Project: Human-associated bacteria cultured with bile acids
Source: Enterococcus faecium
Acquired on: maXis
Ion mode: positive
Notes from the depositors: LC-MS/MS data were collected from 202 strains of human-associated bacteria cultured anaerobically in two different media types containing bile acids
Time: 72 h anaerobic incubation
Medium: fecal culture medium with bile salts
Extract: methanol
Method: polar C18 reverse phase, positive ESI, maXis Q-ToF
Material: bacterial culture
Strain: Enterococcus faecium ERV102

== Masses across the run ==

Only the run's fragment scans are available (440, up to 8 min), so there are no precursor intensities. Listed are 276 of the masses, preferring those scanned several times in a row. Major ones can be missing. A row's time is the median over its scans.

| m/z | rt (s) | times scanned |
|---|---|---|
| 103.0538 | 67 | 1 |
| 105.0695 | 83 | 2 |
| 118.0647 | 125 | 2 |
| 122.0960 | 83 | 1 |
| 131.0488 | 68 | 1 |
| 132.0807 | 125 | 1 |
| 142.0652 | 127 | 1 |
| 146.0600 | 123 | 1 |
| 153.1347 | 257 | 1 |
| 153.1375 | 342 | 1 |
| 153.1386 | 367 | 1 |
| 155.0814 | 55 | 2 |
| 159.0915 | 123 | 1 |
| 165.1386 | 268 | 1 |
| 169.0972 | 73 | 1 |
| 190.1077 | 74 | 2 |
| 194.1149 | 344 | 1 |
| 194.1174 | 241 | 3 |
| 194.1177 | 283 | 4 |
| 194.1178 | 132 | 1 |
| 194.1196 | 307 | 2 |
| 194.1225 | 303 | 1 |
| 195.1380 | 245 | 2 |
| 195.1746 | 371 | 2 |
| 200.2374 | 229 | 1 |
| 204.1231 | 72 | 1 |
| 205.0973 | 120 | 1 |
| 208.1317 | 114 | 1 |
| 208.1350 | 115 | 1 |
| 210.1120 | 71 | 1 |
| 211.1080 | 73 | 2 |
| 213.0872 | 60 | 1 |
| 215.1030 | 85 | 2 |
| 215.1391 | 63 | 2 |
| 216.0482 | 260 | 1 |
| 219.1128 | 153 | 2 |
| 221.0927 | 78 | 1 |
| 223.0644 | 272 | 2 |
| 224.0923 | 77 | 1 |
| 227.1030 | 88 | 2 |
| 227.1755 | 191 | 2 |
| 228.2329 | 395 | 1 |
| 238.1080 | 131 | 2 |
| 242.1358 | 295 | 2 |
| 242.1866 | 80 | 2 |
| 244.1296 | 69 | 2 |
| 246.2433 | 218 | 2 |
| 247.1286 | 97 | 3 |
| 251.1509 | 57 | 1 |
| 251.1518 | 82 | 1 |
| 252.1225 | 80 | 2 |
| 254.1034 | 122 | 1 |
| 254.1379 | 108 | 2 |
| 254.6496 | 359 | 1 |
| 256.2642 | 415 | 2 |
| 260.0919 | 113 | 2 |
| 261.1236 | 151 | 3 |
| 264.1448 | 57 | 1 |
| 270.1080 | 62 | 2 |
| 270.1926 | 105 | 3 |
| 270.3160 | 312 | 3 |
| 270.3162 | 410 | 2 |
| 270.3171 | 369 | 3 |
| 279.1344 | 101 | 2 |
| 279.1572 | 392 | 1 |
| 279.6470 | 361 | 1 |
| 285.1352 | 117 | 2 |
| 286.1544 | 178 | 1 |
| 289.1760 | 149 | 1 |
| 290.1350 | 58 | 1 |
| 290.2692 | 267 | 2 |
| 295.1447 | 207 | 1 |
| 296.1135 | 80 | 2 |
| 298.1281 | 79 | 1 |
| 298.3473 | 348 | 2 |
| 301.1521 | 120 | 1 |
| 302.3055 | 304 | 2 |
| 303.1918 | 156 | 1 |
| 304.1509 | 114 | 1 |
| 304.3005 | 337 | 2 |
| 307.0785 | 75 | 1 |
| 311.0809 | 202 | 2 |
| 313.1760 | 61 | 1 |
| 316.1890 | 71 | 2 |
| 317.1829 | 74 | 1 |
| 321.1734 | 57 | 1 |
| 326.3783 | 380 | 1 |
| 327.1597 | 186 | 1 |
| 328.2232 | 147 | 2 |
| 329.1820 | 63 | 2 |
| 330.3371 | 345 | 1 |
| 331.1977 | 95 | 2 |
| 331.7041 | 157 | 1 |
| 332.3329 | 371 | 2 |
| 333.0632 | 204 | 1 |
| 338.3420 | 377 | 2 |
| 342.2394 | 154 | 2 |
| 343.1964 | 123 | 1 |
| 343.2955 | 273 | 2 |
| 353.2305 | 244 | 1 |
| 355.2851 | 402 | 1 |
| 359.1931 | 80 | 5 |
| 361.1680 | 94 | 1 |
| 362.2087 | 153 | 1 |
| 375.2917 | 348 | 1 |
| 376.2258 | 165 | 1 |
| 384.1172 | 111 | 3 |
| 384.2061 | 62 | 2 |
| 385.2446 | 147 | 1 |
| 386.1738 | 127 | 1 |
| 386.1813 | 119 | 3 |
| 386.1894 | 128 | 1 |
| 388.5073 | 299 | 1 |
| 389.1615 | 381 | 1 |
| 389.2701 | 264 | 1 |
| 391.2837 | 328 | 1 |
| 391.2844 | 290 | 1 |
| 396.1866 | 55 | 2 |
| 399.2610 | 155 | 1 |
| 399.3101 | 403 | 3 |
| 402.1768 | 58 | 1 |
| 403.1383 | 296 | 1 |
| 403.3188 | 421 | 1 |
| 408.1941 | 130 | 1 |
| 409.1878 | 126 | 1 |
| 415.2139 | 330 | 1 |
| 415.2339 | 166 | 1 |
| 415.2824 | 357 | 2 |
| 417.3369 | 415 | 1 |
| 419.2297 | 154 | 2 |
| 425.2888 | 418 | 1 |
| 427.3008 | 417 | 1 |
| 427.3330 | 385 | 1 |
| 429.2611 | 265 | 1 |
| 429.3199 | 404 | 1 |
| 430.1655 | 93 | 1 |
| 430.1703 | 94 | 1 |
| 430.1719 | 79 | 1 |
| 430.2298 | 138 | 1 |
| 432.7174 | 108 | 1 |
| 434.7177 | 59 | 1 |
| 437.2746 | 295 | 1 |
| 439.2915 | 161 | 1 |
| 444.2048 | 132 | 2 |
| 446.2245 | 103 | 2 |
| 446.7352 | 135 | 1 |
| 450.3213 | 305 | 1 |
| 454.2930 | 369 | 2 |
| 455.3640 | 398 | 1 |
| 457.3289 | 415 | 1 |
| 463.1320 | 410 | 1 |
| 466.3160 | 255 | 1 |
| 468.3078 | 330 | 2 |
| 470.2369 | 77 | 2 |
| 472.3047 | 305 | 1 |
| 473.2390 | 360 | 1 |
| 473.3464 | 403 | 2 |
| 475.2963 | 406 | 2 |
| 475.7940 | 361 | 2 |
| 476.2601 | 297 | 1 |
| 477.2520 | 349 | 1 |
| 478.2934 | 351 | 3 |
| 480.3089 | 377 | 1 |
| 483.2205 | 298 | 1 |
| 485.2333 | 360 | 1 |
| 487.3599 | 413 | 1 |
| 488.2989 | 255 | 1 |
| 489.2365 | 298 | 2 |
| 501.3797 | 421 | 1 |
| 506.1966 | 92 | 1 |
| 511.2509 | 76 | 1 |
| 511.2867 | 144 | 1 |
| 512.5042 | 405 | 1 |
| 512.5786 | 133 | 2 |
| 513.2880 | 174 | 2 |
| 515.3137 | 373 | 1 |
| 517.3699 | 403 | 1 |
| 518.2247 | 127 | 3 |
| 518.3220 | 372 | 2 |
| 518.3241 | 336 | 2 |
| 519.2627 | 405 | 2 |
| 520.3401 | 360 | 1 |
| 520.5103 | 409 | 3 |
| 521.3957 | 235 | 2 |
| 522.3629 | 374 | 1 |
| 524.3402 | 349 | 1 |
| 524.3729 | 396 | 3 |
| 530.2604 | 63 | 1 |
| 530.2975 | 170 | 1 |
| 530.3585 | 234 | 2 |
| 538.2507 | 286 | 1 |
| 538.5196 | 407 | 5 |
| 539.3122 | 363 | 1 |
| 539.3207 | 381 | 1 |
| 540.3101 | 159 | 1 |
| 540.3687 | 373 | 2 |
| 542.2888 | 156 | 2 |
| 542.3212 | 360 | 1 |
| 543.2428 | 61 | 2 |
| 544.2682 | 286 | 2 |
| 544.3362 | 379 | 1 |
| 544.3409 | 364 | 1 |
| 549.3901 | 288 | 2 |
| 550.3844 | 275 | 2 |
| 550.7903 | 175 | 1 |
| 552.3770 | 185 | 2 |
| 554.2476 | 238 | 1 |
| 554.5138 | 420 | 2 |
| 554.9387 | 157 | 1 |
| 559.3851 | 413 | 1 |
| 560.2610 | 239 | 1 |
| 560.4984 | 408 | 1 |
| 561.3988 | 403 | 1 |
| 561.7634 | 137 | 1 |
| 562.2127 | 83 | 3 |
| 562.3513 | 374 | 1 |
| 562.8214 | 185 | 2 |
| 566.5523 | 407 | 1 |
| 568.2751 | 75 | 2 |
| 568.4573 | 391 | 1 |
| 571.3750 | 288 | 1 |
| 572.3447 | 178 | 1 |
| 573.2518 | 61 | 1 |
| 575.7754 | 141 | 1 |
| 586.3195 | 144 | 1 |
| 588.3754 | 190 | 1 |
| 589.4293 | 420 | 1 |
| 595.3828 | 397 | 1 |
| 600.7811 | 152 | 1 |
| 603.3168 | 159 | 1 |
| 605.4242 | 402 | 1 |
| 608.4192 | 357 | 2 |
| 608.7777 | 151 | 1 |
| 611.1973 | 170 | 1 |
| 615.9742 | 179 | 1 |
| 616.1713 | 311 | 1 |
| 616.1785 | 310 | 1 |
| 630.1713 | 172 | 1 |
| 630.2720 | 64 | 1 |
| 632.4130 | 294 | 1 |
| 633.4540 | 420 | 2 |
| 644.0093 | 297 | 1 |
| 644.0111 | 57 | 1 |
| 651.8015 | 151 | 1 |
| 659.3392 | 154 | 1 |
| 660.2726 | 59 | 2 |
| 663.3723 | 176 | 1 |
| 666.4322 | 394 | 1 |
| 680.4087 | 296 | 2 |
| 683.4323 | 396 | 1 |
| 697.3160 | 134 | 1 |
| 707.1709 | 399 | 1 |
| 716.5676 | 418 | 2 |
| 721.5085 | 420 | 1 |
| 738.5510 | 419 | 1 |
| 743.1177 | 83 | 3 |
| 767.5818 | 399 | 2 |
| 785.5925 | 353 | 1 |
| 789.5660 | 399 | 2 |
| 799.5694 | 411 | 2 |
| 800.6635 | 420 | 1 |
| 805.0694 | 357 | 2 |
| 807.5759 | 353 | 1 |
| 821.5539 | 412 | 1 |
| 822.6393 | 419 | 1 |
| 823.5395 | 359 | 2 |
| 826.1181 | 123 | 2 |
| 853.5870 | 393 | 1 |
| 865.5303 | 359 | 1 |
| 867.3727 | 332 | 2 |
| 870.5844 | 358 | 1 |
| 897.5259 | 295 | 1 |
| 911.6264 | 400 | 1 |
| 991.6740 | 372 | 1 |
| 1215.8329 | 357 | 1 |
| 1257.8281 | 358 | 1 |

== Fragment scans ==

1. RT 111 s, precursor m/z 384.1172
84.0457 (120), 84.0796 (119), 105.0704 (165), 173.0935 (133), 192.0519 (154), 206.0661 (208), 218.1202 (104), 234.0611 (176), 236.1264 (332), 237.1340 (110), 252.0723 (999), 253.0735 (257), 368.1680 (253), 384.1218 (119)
[M+H]+ of C14H17N5O8; a weak lead is S-N6-succinyladenosine, O=C(O)CC(Nc1ncnc2c1ncn2C1OC(CO)C(O)C1O)C(=O)O or something close to it. This scan alone may not settle the call.
Possible structures for C14H17N5O8 [M+H]+ (probability): S-N6-succinyladenosine, O=C(O)CC(Nc1ncnc2c1ncn2C1OC(CO)C(O)C1O)C(=O)O (0.42) | not listed (0.58)
Peak formulas, by exact mass: 105.0704 C8H9+ | 173.0935 C10H11N3+• | 192.0519 C7H6N5O2+ | 236.1264 C11H16N4O2+• | 237.1340 C11H17N4O2+ | 252.0723 C9H10N5O4+

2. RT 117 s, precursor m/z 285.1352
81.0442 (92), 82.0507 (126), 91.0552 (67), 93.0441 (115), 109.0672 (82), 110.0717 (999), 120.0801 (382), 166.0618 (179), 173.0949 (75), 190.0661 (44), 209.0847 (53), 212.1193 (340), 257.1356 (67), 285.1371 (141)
[M+H]+ of C15H16N4O2; a weak lead is CYCLO(-HIS-PHE), O=C1NC(Cc2cnc[nH]2)C(=O)NC1Cc1ccccc1 or something close to it. Class: Carboxylic acids and derivatives.
Peak formulas, by exact mass: 81.0442 C4H5N2+ | 93.0441 C5H5N2+ | 110.0717 C5H8N3+ | 120.0801 C8H10N+ | 173.0949 C12H13O+ | 285.1371 C15H17N4O2+ (precursor)

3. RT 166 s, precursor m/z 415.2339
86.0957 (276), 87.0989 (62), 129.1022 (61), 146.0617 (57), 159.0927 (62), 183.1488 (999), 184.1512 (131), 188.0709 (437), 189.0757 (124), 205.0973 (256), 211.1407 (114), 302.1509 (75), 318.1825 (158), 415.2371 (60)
[M+H]+ of C22H30N4O4; a weak lead is CC(C)CC(NC(=O)C1CCCN1)C(=O)NC(Cc1c[nH]c2ccccc12)C(=O)O or something close to it.
Possible structures for C22H30N4O4 [M+H]+ (probability): CC(C)CC(NC(=O)C1CCCN1)C(=O)NC(Cc1c[nH]c2ccccc12)C(=O)O (0.27) | CCC(C)C(NC(=O)C1CCCN1)C(=O)NC(Cc1c[nH]c2ccccc12)C(=O)O (0.20) | not listed (0.53)
Peak formulas, by exact mass: 86.0957 C5H12N+ | 129.1022 C6H13N2O+ | 183.1488 C10H19N2O+ | 188.0709 C11H10NO2+ | 205.0973 C11H13N2O2+ | 415.2371 C22H31N4O4+ (precursor)

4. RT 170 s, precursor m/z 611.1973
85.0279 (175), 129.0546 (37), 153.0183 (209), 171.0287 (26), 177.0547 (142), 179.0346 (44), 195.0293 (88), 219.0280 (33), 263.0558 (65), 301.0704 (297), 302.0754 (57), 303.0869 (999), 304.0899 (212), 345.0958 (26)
[M+H]+, C28H34O15, COc1ccc(C2CC(=O)c3c(O)cc(OC4OC(COC5OC(C)C(O)C(O)C5O)C(O)C(O)C4O)cc3O2)cc1O, Hesperidin [level 2] The spectrum does not separate it from Neohesperidin (COc1ccc(C2CC(=O)c3c(O)cc(OC4OC(CO)C(O)C(O)C4OC4OC(C)C(O)C(O)C4O)cc3O2)cc1O).
Peak formulas, by exact mass: 85.0279 C4H5O2+ | 129.0546 C6H9O3+ | 153.0183 C7H5O4+ | 171.0287 C7H7O5+ | 177.0547 C10H9O3+ | 219.0280 C11H7O5+ | 301.0704 C16H13O6+ | 345.0958 C18H17O7+

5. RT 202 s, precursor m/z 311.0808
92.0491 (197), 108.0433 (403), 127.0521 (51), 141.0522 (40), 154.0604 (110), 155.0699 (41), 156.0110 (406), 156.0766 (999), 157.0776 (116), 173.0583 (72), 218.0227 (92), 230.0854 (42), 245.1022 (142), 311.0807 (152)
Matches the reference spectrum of Sulfadimethoxine. Formula C12H14N4O4S, ion [M+H]+, structure COc1cc(NS(=O)(=O)c2ccc(N)cc2)nc(OC)n1. The spectrum does not separate it from Sulfadoxine (COc1ncnc(NS(=O)(=O)c2ccc(N)cc2)c1OC).
Peak formulas, by exact mass: 92.0491 C6H6N+ | 108.0433 C6H6NO+ | 154.0604 C6H8N3O2+ | 155.0699 C8H11O3+ | 156.0110 C6H6NO2S+ | 156.0766 C6H10N3O2+ | 218.0227 C6H8N3O4S+ (loss of C6H7N) | 245.1022 C12H13N4O2+ (loss of H2O2S) | 311.0807 C12H15N4O4S+ (precursor)

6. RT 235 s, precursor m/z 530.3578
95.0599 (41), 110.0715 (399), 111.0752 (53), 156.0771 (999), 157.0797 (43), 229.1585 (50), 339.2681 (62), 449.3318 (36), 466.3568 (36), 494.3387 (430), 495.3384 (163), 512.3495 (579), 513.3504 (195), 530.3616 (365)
Putatively His-DCA (C30H47N3O5, [M+H]+): CC(CCC(=O)NC(Cc1c[nH]cn1)C(=O)O)C1CCC2C3CCC4CC(O)CCC4(C)C3CC(O)C12C Alternative with the same formula: His-CDCA (CC(CCC(=O)NC(Cc1c[nH]cn1)C(=O)O)C1CCC2C3C(O)CC4CC(O)CCC4(C)C3CCC12C).
Peak formulas, by exact mass: 95.0599 C5H7N2+ | 110.0715 C5H8N3+ | 156.0771 C6H10N3O2+ | 229.1585 C16H21O+ | 339.2681 C24H35O+ | 530.3616 C30H48N3O5+ (precursor)

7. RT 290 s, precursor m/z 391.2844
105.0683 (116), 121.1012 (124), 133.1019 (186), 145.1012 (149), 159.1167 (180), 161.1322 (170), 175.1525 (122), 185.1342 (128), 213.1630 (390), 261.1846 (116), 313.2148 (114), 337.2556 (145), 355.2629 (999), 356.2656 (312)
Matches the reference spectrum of cholic acid. Formula C24H40O5, ion [M+H-H2O]+, structure CC(CCC(=O)O)C1CCC2C3C(O)CC4CC(O)CCC4(C)C3CC(O)C12C. Alternative with the same formula: CC(CCC(=O)O)C1CCC2(O)C3C(O)CC4CC(O)CCC4(C)C3CCC12C.
Peak formulas, by exact mass: 121.1012 C9H13+ | 145.1012 C11H13+ | 159.1167 C12H15+ | 161.1322 C12H17+ | 213.1630 C16H21+ | 261.1846 C17H25O2+ | 313.2148 C21H29O2+ | 355.2629 C24H35O2+ (loss of 2 H2O)

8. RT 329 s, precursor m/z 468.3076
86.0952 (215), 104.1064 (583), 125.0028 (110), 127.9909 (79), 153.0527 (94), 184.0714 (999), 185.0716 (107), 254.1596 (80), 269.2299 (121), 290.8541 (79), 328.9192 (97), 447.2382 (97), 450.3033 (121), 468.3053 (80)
LPC 14:0, C22H46NO7P, [M+H]+; lysophosphatidylcholine by its class-specific fragments. The spectrum gives chain length, not branching or attachment site.
Peak formulas, by exact mass: 86.0952 C5H12N+ | 104.1064 C5H14NO+ | 468.3053 C22H47NO7P+ (precursor)

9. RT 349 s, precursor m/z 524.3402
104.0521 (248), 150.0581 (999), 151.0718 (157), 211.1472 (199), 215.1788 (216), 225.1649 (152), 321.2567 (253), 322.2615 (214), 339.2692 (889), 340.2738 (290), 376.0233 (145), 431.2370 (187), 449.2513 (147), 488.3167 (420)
[M+H]+ of C29H49NO5S; probably Met-DCA, CSCCC(NC(=O)CCC(C)C1CCC2C3CCC4CC(O)CCC4(C)C3CC(O)C12C)C(=O)O or a near isomer.

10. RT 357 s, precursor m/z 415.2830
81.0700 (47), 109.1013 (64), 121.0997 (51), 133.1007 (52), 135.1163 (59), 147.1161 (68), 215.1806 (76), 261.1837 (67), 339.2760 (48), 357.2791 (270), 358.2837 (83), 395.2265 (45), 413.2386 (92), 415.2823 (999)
[M+Na]+ of C24H40O4; probably Deoxycholic acid, CC(CCC(=O)O)C1CCC2C3CCC4CC(O)CCC4(C)C3CC(O)C12C or a near isomer. Class: Steroids and steroid derivatives.
Possible structures for C24H40O4 [M+Na]+ (probability): Deoxycholic acid, CC(CCC(=O)O)C1CCC2C3CCC4CC(O)CCC4(C)C3CC(O)C12C (0.33) | CC(CCC(=O)O)C1CCC2C3CCC4CC(O)CCC4(C)C3C(O)CC12C (0.08) | CC(CCC(=O)O)C1CC(O)C2C3CCC4CC(O)CCC4(C)C3CCC12C (0.04) | Avideoxycholic acid, CC(CCC(=O)O)C1C(O)CC2C3CCC4CC(O)CCC4(C)C3CCC21C (0.04) | 1beta,3alpha-Dihydroxy-5beta-cholan-24-oic Acid, CC(CCC(=O)O)C1CCC2C3CCC4CC(O)CC(O)C4(C)C3CCC12C (0.03) | not listed (0.48)
Peak formulas, by exact mass: 81.0700 C6H9+ | 109.1013 C8H13+ | 133.1007 C10H13+ | 135.1163 C10H15+ | 147.1161 C11H15+ | 261.1837 C17H25O2+ | 357.2791 C24H37O2+ | 415.2823 C24H40NaO4+ (precursor)

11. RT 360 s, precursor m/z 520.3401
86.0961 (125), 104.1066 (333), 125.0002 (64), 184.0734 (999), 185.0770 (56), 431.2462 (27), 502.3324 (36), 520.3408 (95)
[M+H]+ of LPC 18:2, C26H50NO7P (rule-based lipid annotation). Double-bond position and branching are not determined.
Peak formulas, by exact mass: 86.0961 C5H12N+ | 104.1066 C5H14NO+ | 125.0002 C2H6O4P+ | 184.0734 C5H15NO4P+ | 520.3408 C26H51NO7P+ (precursor)

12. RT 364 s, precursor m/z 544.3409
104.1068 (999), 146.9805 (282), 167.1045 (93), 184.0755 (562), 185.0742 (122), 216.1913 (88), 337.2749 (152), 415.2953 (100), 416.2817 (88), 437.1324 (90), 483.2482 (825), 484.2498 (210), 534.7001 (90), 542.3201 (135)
Tentatively the lipid LPC 20:4 (C28H50NO7P, [M+H]+).

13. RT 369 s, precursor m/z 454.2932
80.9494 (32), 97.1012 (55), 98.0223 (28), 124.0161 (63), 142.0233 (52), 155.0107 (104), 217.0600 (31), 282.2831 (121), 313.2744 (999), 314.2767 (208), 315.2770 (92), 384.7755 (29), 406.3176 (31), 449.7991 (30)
Fragments are those of a lysophosphatidylethanolamine. Mass fits LPE 16:0, C21H44NO7P, as [M+H]+. Branching and the place of the chain on the backbone are not determined.
Peak formulas, by exact mass: 97.1012 C7H13+ | 124.0161 C2H7NO3P+ | 155.0107 C3H8O5P+

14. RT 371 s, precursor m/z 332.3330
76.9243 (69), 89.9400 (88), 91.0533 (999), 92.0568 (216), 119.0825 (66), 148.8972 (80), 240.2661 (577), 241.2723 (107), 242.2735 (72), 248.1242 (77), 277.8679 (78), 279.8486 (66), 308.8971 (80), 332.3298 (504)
[M]+ of C23H42N; probably Benzyl-dimethyl-tetradecylammonium, CCCCCCCCCCCCCC[N+](C)(C)Cc1ccccc1 or a near isomer. This scan alone may not settle the call.
Possible structures for C23H42N [M]+ (probability): Benzyl-dimethyl-tetradecylammonium, CCCCCCCCCCCCCC[N+](C)(C)Cc1ccccc1 (0.35) | benzyl-dodecyl-methyl-propylazanium, CCCCCCCCCCCC[N+](C)(CCC)Cc1ccccc1 (0.03) | not listed (0.62)
Peak formulas, by exact mass: 91.0533 C7H7+ | 332.3298 C23H42N+ (precursor)

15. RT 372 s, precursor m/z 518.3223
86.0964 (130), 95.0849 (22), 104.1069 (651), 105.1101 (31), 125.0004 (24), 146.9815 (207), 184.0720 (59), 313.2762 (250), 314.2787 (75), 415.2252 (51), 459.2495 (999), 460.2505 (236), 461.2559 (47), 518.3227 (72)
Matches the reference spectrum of LPC 16:0: C24H50NO7P, ion [M+Na]+. Branching and the place of the chain on the backbone are not determined.
Peak formulas, by exact mass: 86.0964 C5H12N+ | 95.0849 C7H11+ | 104.1069 C5H14NO+ | 146.9815 C2H5NaO4P+ | 313.2762 C22H35N+• | 518.3227 C24H50NNaO7P+ (precursor)

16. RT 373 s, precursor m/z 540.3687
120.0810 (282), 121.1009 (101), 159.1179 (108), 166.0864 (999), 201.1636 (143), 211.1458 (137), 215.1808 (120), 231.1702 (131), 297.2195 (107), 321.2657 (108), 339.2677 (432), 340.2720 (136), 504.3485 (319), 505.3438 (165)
Tentatively Phe-DCA, CC(CCC(=O)NC(Cc1ccccc1)C(=O)O)C1CCC2C3CCC4CC(O)CCC4(C)C3CC(O)C12C (C33H49NO5, [M+H]+). Class: Steroids and steroid derivatives.
Possible structures for C33H49NO5 [M+H]+ (probability): Phe-DCA, CC(CCC(=O)NC(Cc1ccccc1)C(=O)O)C1CCC2C3CCC4CC(O)CCC4(C)C3CC(O)C12C (0.69) | Phenylalanine conjugated chenodeoxycholic acid, CC(CCC(=O)NC(Cc1ccccc1)C(=O)O)C1CCC2C3C(O)CC4CC(O)CCC4(C)C3CCC12C (0.04) | not listed (0.27)
Peak formulas, by exact mass: 120.0810 C8H10N+ | 121.1009 C9H13+ | 166.0864 C9H12NO2+ | 201.1636 C15H21+ | 297.2195 C21H29O+ | 321.2657 C20H35NO2+• | 339.2677 C24H35O+

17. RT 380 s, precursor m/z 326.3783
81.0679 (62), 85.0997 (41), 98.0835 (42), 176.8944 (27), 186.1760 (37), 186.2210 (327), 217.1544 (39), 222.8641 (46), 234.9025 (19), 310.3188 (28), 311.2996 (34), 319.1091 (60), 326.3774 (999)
[M]+ of C22H48N; a weak lead is Didecyl-dimethylammonium, CCCCCCCCCC[N+](C)(C)CCCCCCCCCC or something close to it.

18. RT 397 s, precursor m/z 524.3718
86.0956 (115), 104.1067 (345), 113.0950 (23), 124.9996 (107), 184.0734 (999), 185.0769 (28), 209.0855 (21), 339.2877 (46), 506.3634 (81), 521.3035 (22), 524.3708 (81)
LPC 18:0, C26H54NO7P, [M+H]+; lysophosphatidylcholine by its class-specific fragments. Branching and the place of the chain on the backbone are not determined.
Peak formulas, by exact mass: 86.0956 C5H12N+ | 104.1067 C5H14NO+ | 124.9996 C2H6O4P+ | 184.0734 C5H15NO4P+ | 339.2877 C21H39O3+ | 524.3708 C26H55NO7P+ (precursor)

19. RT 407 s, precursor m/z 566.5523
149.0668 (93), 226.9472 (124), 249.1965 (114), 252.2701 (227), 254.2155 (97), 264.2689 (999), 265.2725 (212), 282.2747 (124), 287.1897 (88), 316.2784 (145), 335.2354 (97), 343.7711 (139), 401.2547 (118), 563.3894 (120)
Likely the lipid Cer 36:1;O2 (C36H71NO3, [M+H]+).

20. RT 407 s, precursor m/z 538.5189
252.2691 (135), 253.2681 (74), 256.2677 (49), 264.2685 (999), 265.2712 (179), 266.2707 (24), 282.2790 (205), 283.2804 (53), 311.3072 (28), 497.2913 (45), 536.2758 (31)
The fragments point to ceramide: Cer 18:1;O2/16:0, C34H67NO3, [M+H]+.
Peak formulas, by exact mass: 264.2685 C18H34N+ | 282.2790 C18H36NO+

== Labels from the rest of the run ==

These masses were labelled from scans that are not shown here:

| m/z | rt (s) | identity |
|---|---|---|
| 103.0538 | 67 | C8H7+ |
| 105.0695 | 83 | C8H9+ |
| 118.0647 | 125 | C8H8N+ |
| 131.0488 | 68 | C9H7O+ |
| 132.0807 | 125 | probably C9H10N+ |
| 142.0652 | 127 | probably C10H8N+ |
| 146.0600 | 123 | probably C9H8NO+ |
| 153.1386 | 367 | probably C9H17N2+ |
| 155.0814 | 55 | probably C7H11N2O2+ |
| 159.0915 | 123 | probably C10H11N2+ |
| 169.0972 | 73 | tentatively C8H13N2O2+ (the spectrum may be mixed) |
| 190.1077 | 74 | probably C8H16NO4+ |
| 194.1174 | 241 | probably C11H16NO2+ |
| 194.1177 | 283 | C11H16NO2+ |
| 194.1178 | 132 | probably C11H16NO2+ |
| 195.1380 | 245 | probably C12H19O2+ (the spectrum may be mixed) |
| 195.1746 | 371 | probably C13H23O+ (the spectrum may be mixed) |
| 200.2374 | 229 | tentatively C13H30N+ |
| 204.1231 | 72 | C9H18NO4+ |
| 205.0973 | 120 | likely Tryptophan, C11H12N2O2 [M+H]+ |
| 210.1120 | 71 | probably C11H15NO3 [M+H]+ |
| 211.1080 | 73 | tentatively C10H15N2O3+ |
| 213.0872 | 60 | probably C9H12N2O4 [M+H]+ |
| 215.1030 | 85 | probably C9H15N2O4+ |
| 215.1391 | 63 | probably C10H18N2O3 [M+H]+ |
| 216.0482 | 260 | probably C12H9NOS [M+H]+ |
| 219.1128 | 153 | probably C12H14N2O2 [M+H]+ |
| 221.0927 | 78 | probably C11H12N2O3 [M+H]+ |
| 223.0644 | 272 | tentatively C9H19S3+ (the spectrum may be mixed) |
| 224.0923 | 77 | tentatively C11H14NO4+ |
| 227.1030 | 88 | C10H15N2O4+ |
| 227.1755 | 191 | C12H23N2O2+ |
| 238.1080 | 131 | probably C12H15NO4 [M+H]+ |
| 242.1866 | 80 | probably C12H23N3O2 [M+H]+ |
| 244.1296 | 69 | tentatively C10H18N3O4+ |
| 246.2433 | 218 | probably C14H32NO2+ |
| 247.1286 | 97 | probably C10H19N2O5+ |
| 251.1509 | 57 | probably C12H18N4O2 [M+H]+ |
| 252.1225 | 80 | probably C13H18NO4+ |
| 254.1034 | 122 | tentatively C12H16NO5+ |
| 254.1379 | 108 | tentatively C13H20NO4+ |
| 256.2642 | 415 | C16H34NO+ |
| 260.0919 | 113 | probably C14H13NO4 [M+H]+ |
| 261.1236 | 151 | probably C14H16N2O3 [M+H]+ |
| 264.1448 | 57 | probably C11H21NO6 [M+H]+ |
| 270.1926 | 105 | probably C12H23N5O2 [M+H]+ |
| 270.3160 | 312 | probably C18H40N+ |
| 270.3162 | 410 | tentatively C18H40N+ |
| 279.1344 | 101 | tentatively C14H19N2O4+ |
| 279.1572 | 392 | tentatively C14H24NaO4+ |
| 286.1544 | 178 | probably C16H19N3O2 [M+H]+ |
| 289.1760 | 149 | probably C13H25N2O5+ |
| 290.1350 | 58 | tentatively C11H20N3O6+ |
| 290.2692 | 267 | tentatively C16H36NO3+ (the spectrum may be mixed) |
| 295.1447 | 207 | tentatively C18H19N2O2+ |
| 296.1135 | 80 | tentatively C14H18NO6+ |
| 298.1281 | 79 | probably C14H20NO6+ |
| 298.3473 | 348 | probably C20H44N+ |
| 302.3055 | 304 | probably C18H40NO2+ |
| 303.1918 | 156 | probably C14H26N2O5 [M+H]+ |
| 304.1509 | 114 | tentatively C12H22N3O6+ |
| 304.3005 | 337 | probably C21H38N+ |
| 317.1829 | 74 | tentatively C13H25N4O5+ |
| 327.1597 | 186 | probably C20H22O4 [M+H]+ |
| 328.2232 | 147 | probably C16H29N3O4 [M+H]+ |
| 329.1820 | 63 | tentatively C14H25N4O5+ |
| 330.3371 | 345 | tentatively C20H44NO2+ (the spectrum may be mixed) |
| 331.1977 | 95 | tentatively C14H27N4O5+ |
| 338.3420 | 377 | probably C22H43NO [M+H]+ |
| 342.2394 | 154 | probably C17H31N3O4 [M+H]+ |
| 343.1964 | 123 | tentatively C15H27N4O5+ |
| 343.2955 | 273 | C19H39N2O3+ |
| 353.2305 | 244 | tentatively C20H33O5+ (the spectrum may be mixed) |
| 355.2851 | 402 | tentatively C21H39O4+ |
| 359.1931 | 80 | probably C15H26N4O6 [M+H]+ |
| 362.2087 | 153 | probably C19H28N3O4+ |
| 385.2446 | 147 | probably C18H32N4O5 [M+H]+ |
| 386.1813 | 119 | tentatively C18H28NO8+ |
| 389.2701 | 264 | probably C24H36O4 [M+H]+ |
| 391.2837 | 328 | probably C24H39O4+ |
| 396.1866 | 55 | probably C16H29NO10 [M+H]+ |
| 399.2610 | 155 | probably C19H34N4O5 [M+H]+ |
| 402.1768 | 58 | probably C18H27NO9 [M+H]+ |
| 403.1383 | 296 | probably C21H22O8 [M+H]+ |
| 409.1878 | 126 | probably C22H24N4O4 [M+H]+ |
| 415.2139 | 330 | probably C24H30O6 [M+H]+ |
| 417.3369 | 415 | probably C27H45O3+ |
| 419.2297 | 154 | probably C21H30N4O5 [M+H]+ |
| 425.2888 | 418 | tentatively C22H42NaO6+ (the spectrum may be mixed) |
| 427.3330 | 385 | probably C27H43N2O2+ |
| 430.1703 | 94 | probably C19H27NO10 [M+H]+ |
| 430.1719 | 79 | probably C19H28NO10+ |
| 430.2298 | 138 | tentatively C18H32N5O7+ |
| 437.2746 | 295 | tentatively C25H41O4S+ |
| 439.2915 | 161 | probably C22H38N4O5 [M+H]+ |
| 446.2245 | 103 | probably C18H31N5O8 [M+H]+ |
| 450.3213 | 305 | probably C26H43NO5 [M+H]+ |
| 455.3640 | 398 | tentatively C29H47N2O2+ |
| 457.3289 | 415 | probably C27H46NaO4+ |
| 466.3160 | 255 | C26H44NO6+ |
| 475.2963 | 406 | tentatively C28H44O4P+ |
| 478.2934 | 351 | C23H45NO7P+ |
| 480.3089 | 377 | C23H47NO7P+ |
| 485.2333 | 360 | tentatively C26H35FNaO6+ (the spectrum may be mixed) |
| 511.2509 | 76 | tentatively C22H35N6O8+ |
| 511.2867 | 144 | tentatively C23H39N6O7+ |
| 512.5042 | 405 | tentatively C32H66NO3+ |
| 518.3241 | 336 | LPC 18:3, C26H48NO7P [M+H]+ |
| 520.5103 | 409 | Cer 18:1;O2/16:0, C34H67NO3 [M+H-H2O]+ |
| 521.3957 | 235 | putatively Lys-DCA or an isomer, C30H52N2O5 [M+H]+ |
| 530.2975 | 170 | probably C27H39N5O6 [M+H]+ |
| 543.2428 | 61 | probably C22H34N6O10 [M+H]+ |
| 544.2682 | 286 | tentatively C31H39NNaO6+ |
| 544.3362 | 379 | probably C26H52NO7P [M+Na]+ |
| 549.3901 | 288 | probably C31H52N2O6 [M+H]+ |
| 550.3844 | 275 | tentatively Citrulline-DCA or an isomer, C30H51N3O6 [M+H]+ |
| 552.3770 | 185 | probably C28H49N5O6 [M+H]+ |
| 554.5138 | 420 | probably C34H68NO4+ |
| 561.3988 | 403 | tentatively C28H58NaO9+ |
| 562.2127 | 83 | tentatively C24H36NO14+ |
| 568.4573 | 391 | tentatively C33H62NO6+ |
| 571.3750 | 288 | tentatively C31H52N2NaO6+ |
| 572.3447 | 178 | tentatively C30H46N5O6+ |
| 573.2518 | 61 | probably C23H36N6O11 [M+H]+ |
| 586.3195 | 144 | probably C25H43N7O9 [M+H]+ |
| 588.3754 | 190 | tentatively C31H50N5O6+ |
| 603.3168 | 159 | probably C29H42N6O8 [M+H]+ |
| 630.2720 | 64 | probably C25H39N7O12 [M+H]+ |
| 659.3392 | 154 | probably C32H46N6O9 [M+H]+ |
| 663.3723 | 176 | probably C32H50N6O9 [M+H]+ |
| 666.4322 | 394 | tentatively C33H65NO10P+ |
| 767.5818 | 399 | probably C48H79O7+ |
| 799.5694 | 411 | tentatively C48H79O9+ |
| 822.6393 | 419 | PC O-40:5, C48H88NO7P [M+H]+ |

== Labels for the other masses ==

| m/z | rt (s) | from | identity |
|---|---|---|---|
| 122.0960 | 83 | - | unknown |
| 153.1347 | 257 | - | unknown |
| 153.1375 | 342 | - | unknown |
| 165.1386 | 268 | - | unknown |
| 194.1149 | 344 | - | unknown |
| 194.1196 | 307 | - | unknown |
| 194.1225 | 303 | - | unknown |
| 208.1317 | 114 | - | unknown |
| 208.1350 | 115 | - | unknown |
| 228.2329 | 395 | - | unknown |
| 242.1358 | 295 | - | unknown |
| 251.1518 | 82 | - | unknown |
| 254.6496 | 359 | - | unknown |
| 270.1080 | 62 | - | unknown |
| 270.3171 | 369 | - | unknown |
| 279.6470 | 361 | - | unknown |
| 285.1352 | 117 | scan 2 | tentatively CYCLO(-HIS-PHE) or an isomer, C15H16N4O2 [M+H]+ |
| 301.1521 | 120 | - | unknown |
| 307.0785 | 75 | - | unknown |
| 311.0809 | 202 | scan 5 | putatively Sulfadimethoxine or an isomer, C12H14N4O4S [M+H]+, often an added standard |
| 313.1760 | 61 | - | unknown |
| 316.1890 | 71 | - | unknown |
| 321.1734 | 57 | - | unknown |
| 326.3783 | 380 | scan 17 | tentatively Didecyl-dimethylammonium or an isomer, C22H48N [M]+, usually a lab contaminant |
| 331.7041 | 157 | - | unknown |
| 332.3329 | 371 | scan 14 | likely Benzyl-dimethyl-tetradecylammonium or an isomer, C23H42N [M]+, usually a lab contaminant |
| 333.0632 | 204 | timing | probably [M+Na]+ of the molecule that gives 311.0809 (putatively Sulfadimethoxine or an isomer), often an added standard |
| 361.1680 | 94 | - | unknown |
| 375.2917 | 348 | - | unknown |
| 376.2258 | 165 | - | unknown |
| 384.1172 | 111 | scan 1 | tentatively S-N6-succinyladenosine or an isomer, C14H17N5O8 [M+H]+ |
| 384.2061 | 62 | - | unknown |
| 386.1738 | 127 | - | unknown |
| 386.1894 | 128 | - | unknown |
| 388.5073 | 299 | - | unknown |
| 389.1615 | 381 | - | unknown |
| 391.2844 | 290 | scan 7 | putatively cholic acid or an isomer, C24H40O5 [M+H-H2O]+ |
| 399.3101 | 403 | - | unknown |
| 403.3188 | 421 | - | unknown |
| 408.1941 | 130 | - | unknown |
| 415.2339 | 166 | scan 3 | tentatively CC(C)CC(NC(=O)C1CCCN1)C(=O)NC(Cc1c[nH]c2ccccc12)C(=O)O or an isomer, C22H30N4O4 [M+H]+ |
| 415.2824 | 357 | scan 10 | likely Deoxycholic acid or an isomer, C24H40O4 [M+Na]+ |
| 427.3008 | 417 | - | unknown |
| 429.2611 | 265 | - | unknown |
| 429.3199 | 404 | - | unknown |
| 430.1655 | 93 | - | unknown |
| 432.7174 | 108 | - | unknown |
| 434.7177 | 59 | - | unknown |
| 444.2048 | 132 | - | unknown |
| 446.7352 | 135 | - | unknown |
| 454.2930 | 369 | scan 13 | LPE 16:0, C21H44NO7P [M+H]+ |
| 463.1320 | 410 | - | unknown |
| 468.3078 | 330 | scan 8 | LPC 14:0, C22H46NO7P [M+H]+ |
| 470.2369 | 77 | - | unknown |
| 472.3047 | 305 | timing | probably [M+Na]+ of the molecule that gives 450.3213 (C26H43NO5) |
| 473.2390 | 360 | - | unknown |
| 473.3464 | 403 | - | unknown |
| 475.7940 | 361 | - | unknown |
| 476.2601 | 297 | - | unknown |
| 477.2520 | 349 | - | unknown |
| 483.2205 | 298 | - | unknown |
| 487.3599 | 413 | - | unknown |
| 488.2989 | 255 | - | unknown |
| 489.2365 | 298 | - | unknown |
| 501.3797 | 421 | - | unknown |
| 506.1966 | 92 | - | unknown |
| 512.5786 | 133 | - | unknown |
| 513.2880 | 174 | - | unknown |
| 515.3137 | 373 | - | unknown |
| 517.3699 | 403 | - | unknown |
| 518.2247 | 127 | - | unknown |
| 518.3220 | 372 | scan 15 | putatively LPC 16:0, C24H50NO7P [M+Na]+ |
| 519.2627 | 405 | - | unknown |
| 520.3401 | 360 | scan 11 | LPC 18:2, C26H50NO7P [M+H]+ |
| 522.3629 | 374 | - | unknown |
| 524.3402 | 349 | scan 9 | likely Met-DCA or an isomer, C29H49NO5S [M+H]+ |
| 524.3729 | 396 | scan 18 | LPC 18:0, C26H54NO7P [M+H]+ |
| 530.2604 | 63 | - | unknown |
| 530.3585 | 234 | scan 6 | putatively His-DCA or an isomer, C30H47N3O5 [M+H]+ |
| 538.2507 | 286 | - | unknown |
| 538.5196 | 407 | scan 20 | Cer 18:1;O2/16:0, C34H67NO3 [M+H]+ |
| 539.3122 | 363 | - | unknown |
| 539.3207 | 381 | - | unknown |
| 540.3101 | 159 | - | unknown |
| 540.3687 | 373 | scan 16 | tentatively Phe-DCA, C33H49NO5 [M+H]+ |
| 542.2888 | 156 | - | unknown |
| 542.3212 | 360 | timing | probably [M+Na]+ of the molecule that gives 520.3401 (LPC 18:2) |
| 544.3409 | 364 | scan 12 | tentatively LPC 20:4, C28H50NO7P [M+H]+ |
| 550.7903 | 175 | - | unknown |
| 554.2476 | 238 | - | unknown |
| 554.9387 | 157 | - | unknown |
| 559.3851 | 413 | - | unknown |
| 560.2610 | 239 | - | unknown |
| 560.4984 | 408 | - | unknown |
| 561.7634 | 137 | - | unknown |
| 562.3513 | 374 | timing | probably [M+Na]+ of the molecule that gives 540.3687 (tentatively Phe-DCA) |
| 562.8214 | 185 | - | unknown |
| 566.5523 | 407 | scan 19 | likely Cer 36:1;O2, C36H71NO3 [M+H]+ |
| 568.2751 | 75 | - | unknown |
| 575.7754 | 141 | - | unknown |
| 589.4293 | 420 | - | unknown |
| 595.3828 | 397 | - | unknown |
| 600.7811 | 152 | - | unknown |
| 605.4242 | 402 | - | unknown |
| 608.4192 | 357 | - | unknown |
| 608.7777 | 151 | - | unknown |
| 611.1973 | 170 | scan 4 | putatively Hesperidin or an isomer, C28H34O15 [M+H]+ |
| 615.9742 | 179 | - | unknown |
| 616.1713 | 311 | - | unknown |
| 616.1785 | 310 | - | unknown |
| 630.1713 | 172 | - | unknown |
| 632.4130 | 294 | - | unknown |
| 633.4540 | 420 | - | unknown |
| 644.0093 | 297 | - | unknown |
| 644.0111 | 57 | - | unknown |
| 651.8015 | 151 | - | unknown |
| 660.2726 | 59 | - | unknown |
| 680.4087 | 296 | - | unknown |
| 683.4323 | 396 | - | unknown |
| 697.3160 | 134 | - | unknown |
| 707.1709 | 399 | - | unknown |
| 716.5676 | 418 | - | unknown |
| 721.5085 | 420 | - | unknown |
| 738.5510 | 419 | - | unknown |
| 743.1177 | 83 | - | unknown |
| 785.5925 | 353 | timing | probably [2M+H]+ of the molecule that gives 415.2824 (likely Deoxycholic acid or an isomer) |
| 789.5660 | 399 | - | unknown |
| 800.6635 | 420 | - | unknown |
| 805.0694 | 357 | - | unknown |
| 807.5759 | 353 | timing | probably [2M+Na]+ of the molecule that gives 415.2824 (likely Deoxycholic acid or an isomer) |
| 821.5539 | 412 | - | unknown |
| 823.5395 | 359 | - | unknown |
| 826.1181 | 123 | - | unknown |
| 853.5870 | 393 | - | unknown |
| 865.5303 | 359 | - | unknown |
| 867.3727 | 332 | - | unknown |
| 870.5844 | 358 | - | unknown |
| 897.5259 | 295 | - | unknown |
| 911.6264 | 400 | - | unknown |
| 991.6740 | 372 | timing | probably [2M+H]+ of the molecule that gives 518.3220 (putatively LPC 16:0) |
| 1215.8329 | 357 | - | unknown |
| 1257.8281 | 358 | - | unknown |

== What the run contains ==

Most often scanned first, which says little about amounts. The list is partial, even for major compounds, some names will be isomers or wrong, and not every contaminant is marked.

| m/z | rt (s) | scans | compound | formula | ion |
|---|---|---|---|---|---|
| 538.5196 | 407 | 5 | Cer 18:1;O2/16:0 | C34H67NO3 | [M+H]+ |
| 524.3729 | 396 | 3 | LPC 18:0 | C26H54NO7P | [M+H]+ |
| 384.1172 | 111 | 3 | tentatively S-N6-succinyladenosine or an isomer | C14H17N5O8 | [M+H]+ |
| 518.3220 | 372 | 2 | putatively LPC 16:0 | C24H50NO7P | [M+Na]+ |
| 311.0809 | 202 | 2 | putatively Sulfadimethoxine or an isomer, often an added standard | C12H14N4O4S | [M+H]+ |
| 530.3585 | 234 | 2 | putatively His-DCA or an isomer | C30H47N3O5 | [M+H]+ |
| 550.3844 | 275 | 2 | tentatively Citrulline-DCA or an isomer | C30H51N3O6 | [M+H]+ |
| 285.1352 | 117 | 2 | tentatively CYCLO(-HIS-PHE) or an isomer | C15H16N4O2 | [M+H]+ |
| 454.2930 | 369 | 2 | LPE 16:0 | C21H44NO7P | [M+H]+ |
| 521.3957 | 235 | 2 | putatively Lys-DCA or an isomer | C30H52N2O5 | [M+H]+ |
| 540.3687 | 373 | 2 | tentatively Phe-DCA | C33H49NO5 | [M+H]+ |
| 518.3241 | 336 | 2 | LPC 18:3 | C26H48NO7P | [M+H]+ |
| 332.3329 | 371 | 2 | likely Benzyl-dimethyl-tetradecylammonium or an isomer, usually a lab contaminant | C23H42N | [M]+ |
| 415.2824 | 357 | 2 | likely Deoxycholic acid or an isomer | C24H40O4 | [M+Na]+ |
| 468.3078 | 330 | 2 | LPC 14:0 | C22H46NO7P | [M+H]+ |
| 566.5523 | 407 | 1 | likely Cer 36:1;O2 | C36H71NO3 | [M+H]+ |
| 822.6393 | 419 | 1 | PC O-40:5 | C48H88NO7P | [M+H]+ |
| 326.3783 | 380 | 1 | tentatively Didecyl-dimethylammonium or an isomer, usually a lab contaminant | C22H48N | [M]+ |
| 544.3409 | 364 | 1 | tentatively LPC 20:4 | C28H50NO7P | [M+H]+ |
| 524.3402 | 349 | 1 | likely Met-DCA or an isomer | C29H49NO5S | [M+H]+ |
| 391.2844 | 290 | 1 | putatively cholic acid or an isomer | C24H40O5 | [M+H-H2O]+ |
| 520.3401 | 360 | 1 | LPC 18:2 | C26H50NO7P | [M+H]+ |
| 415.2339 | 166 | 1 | tentatively CC(C)CC(NC(=O)C1CCCN1)C(=O)NC(Cc1c[nH]c2ccccc12)C(=O)O or an isomer | C22H30N4O4 | [M+H]+ |
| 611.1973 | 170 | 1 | putatively Hesperidin or an isomer | C28H34O15 | [M+H]+ |
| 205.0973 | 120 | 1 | likely Tryptophan | C11H12N2O2 | [M+H]+ |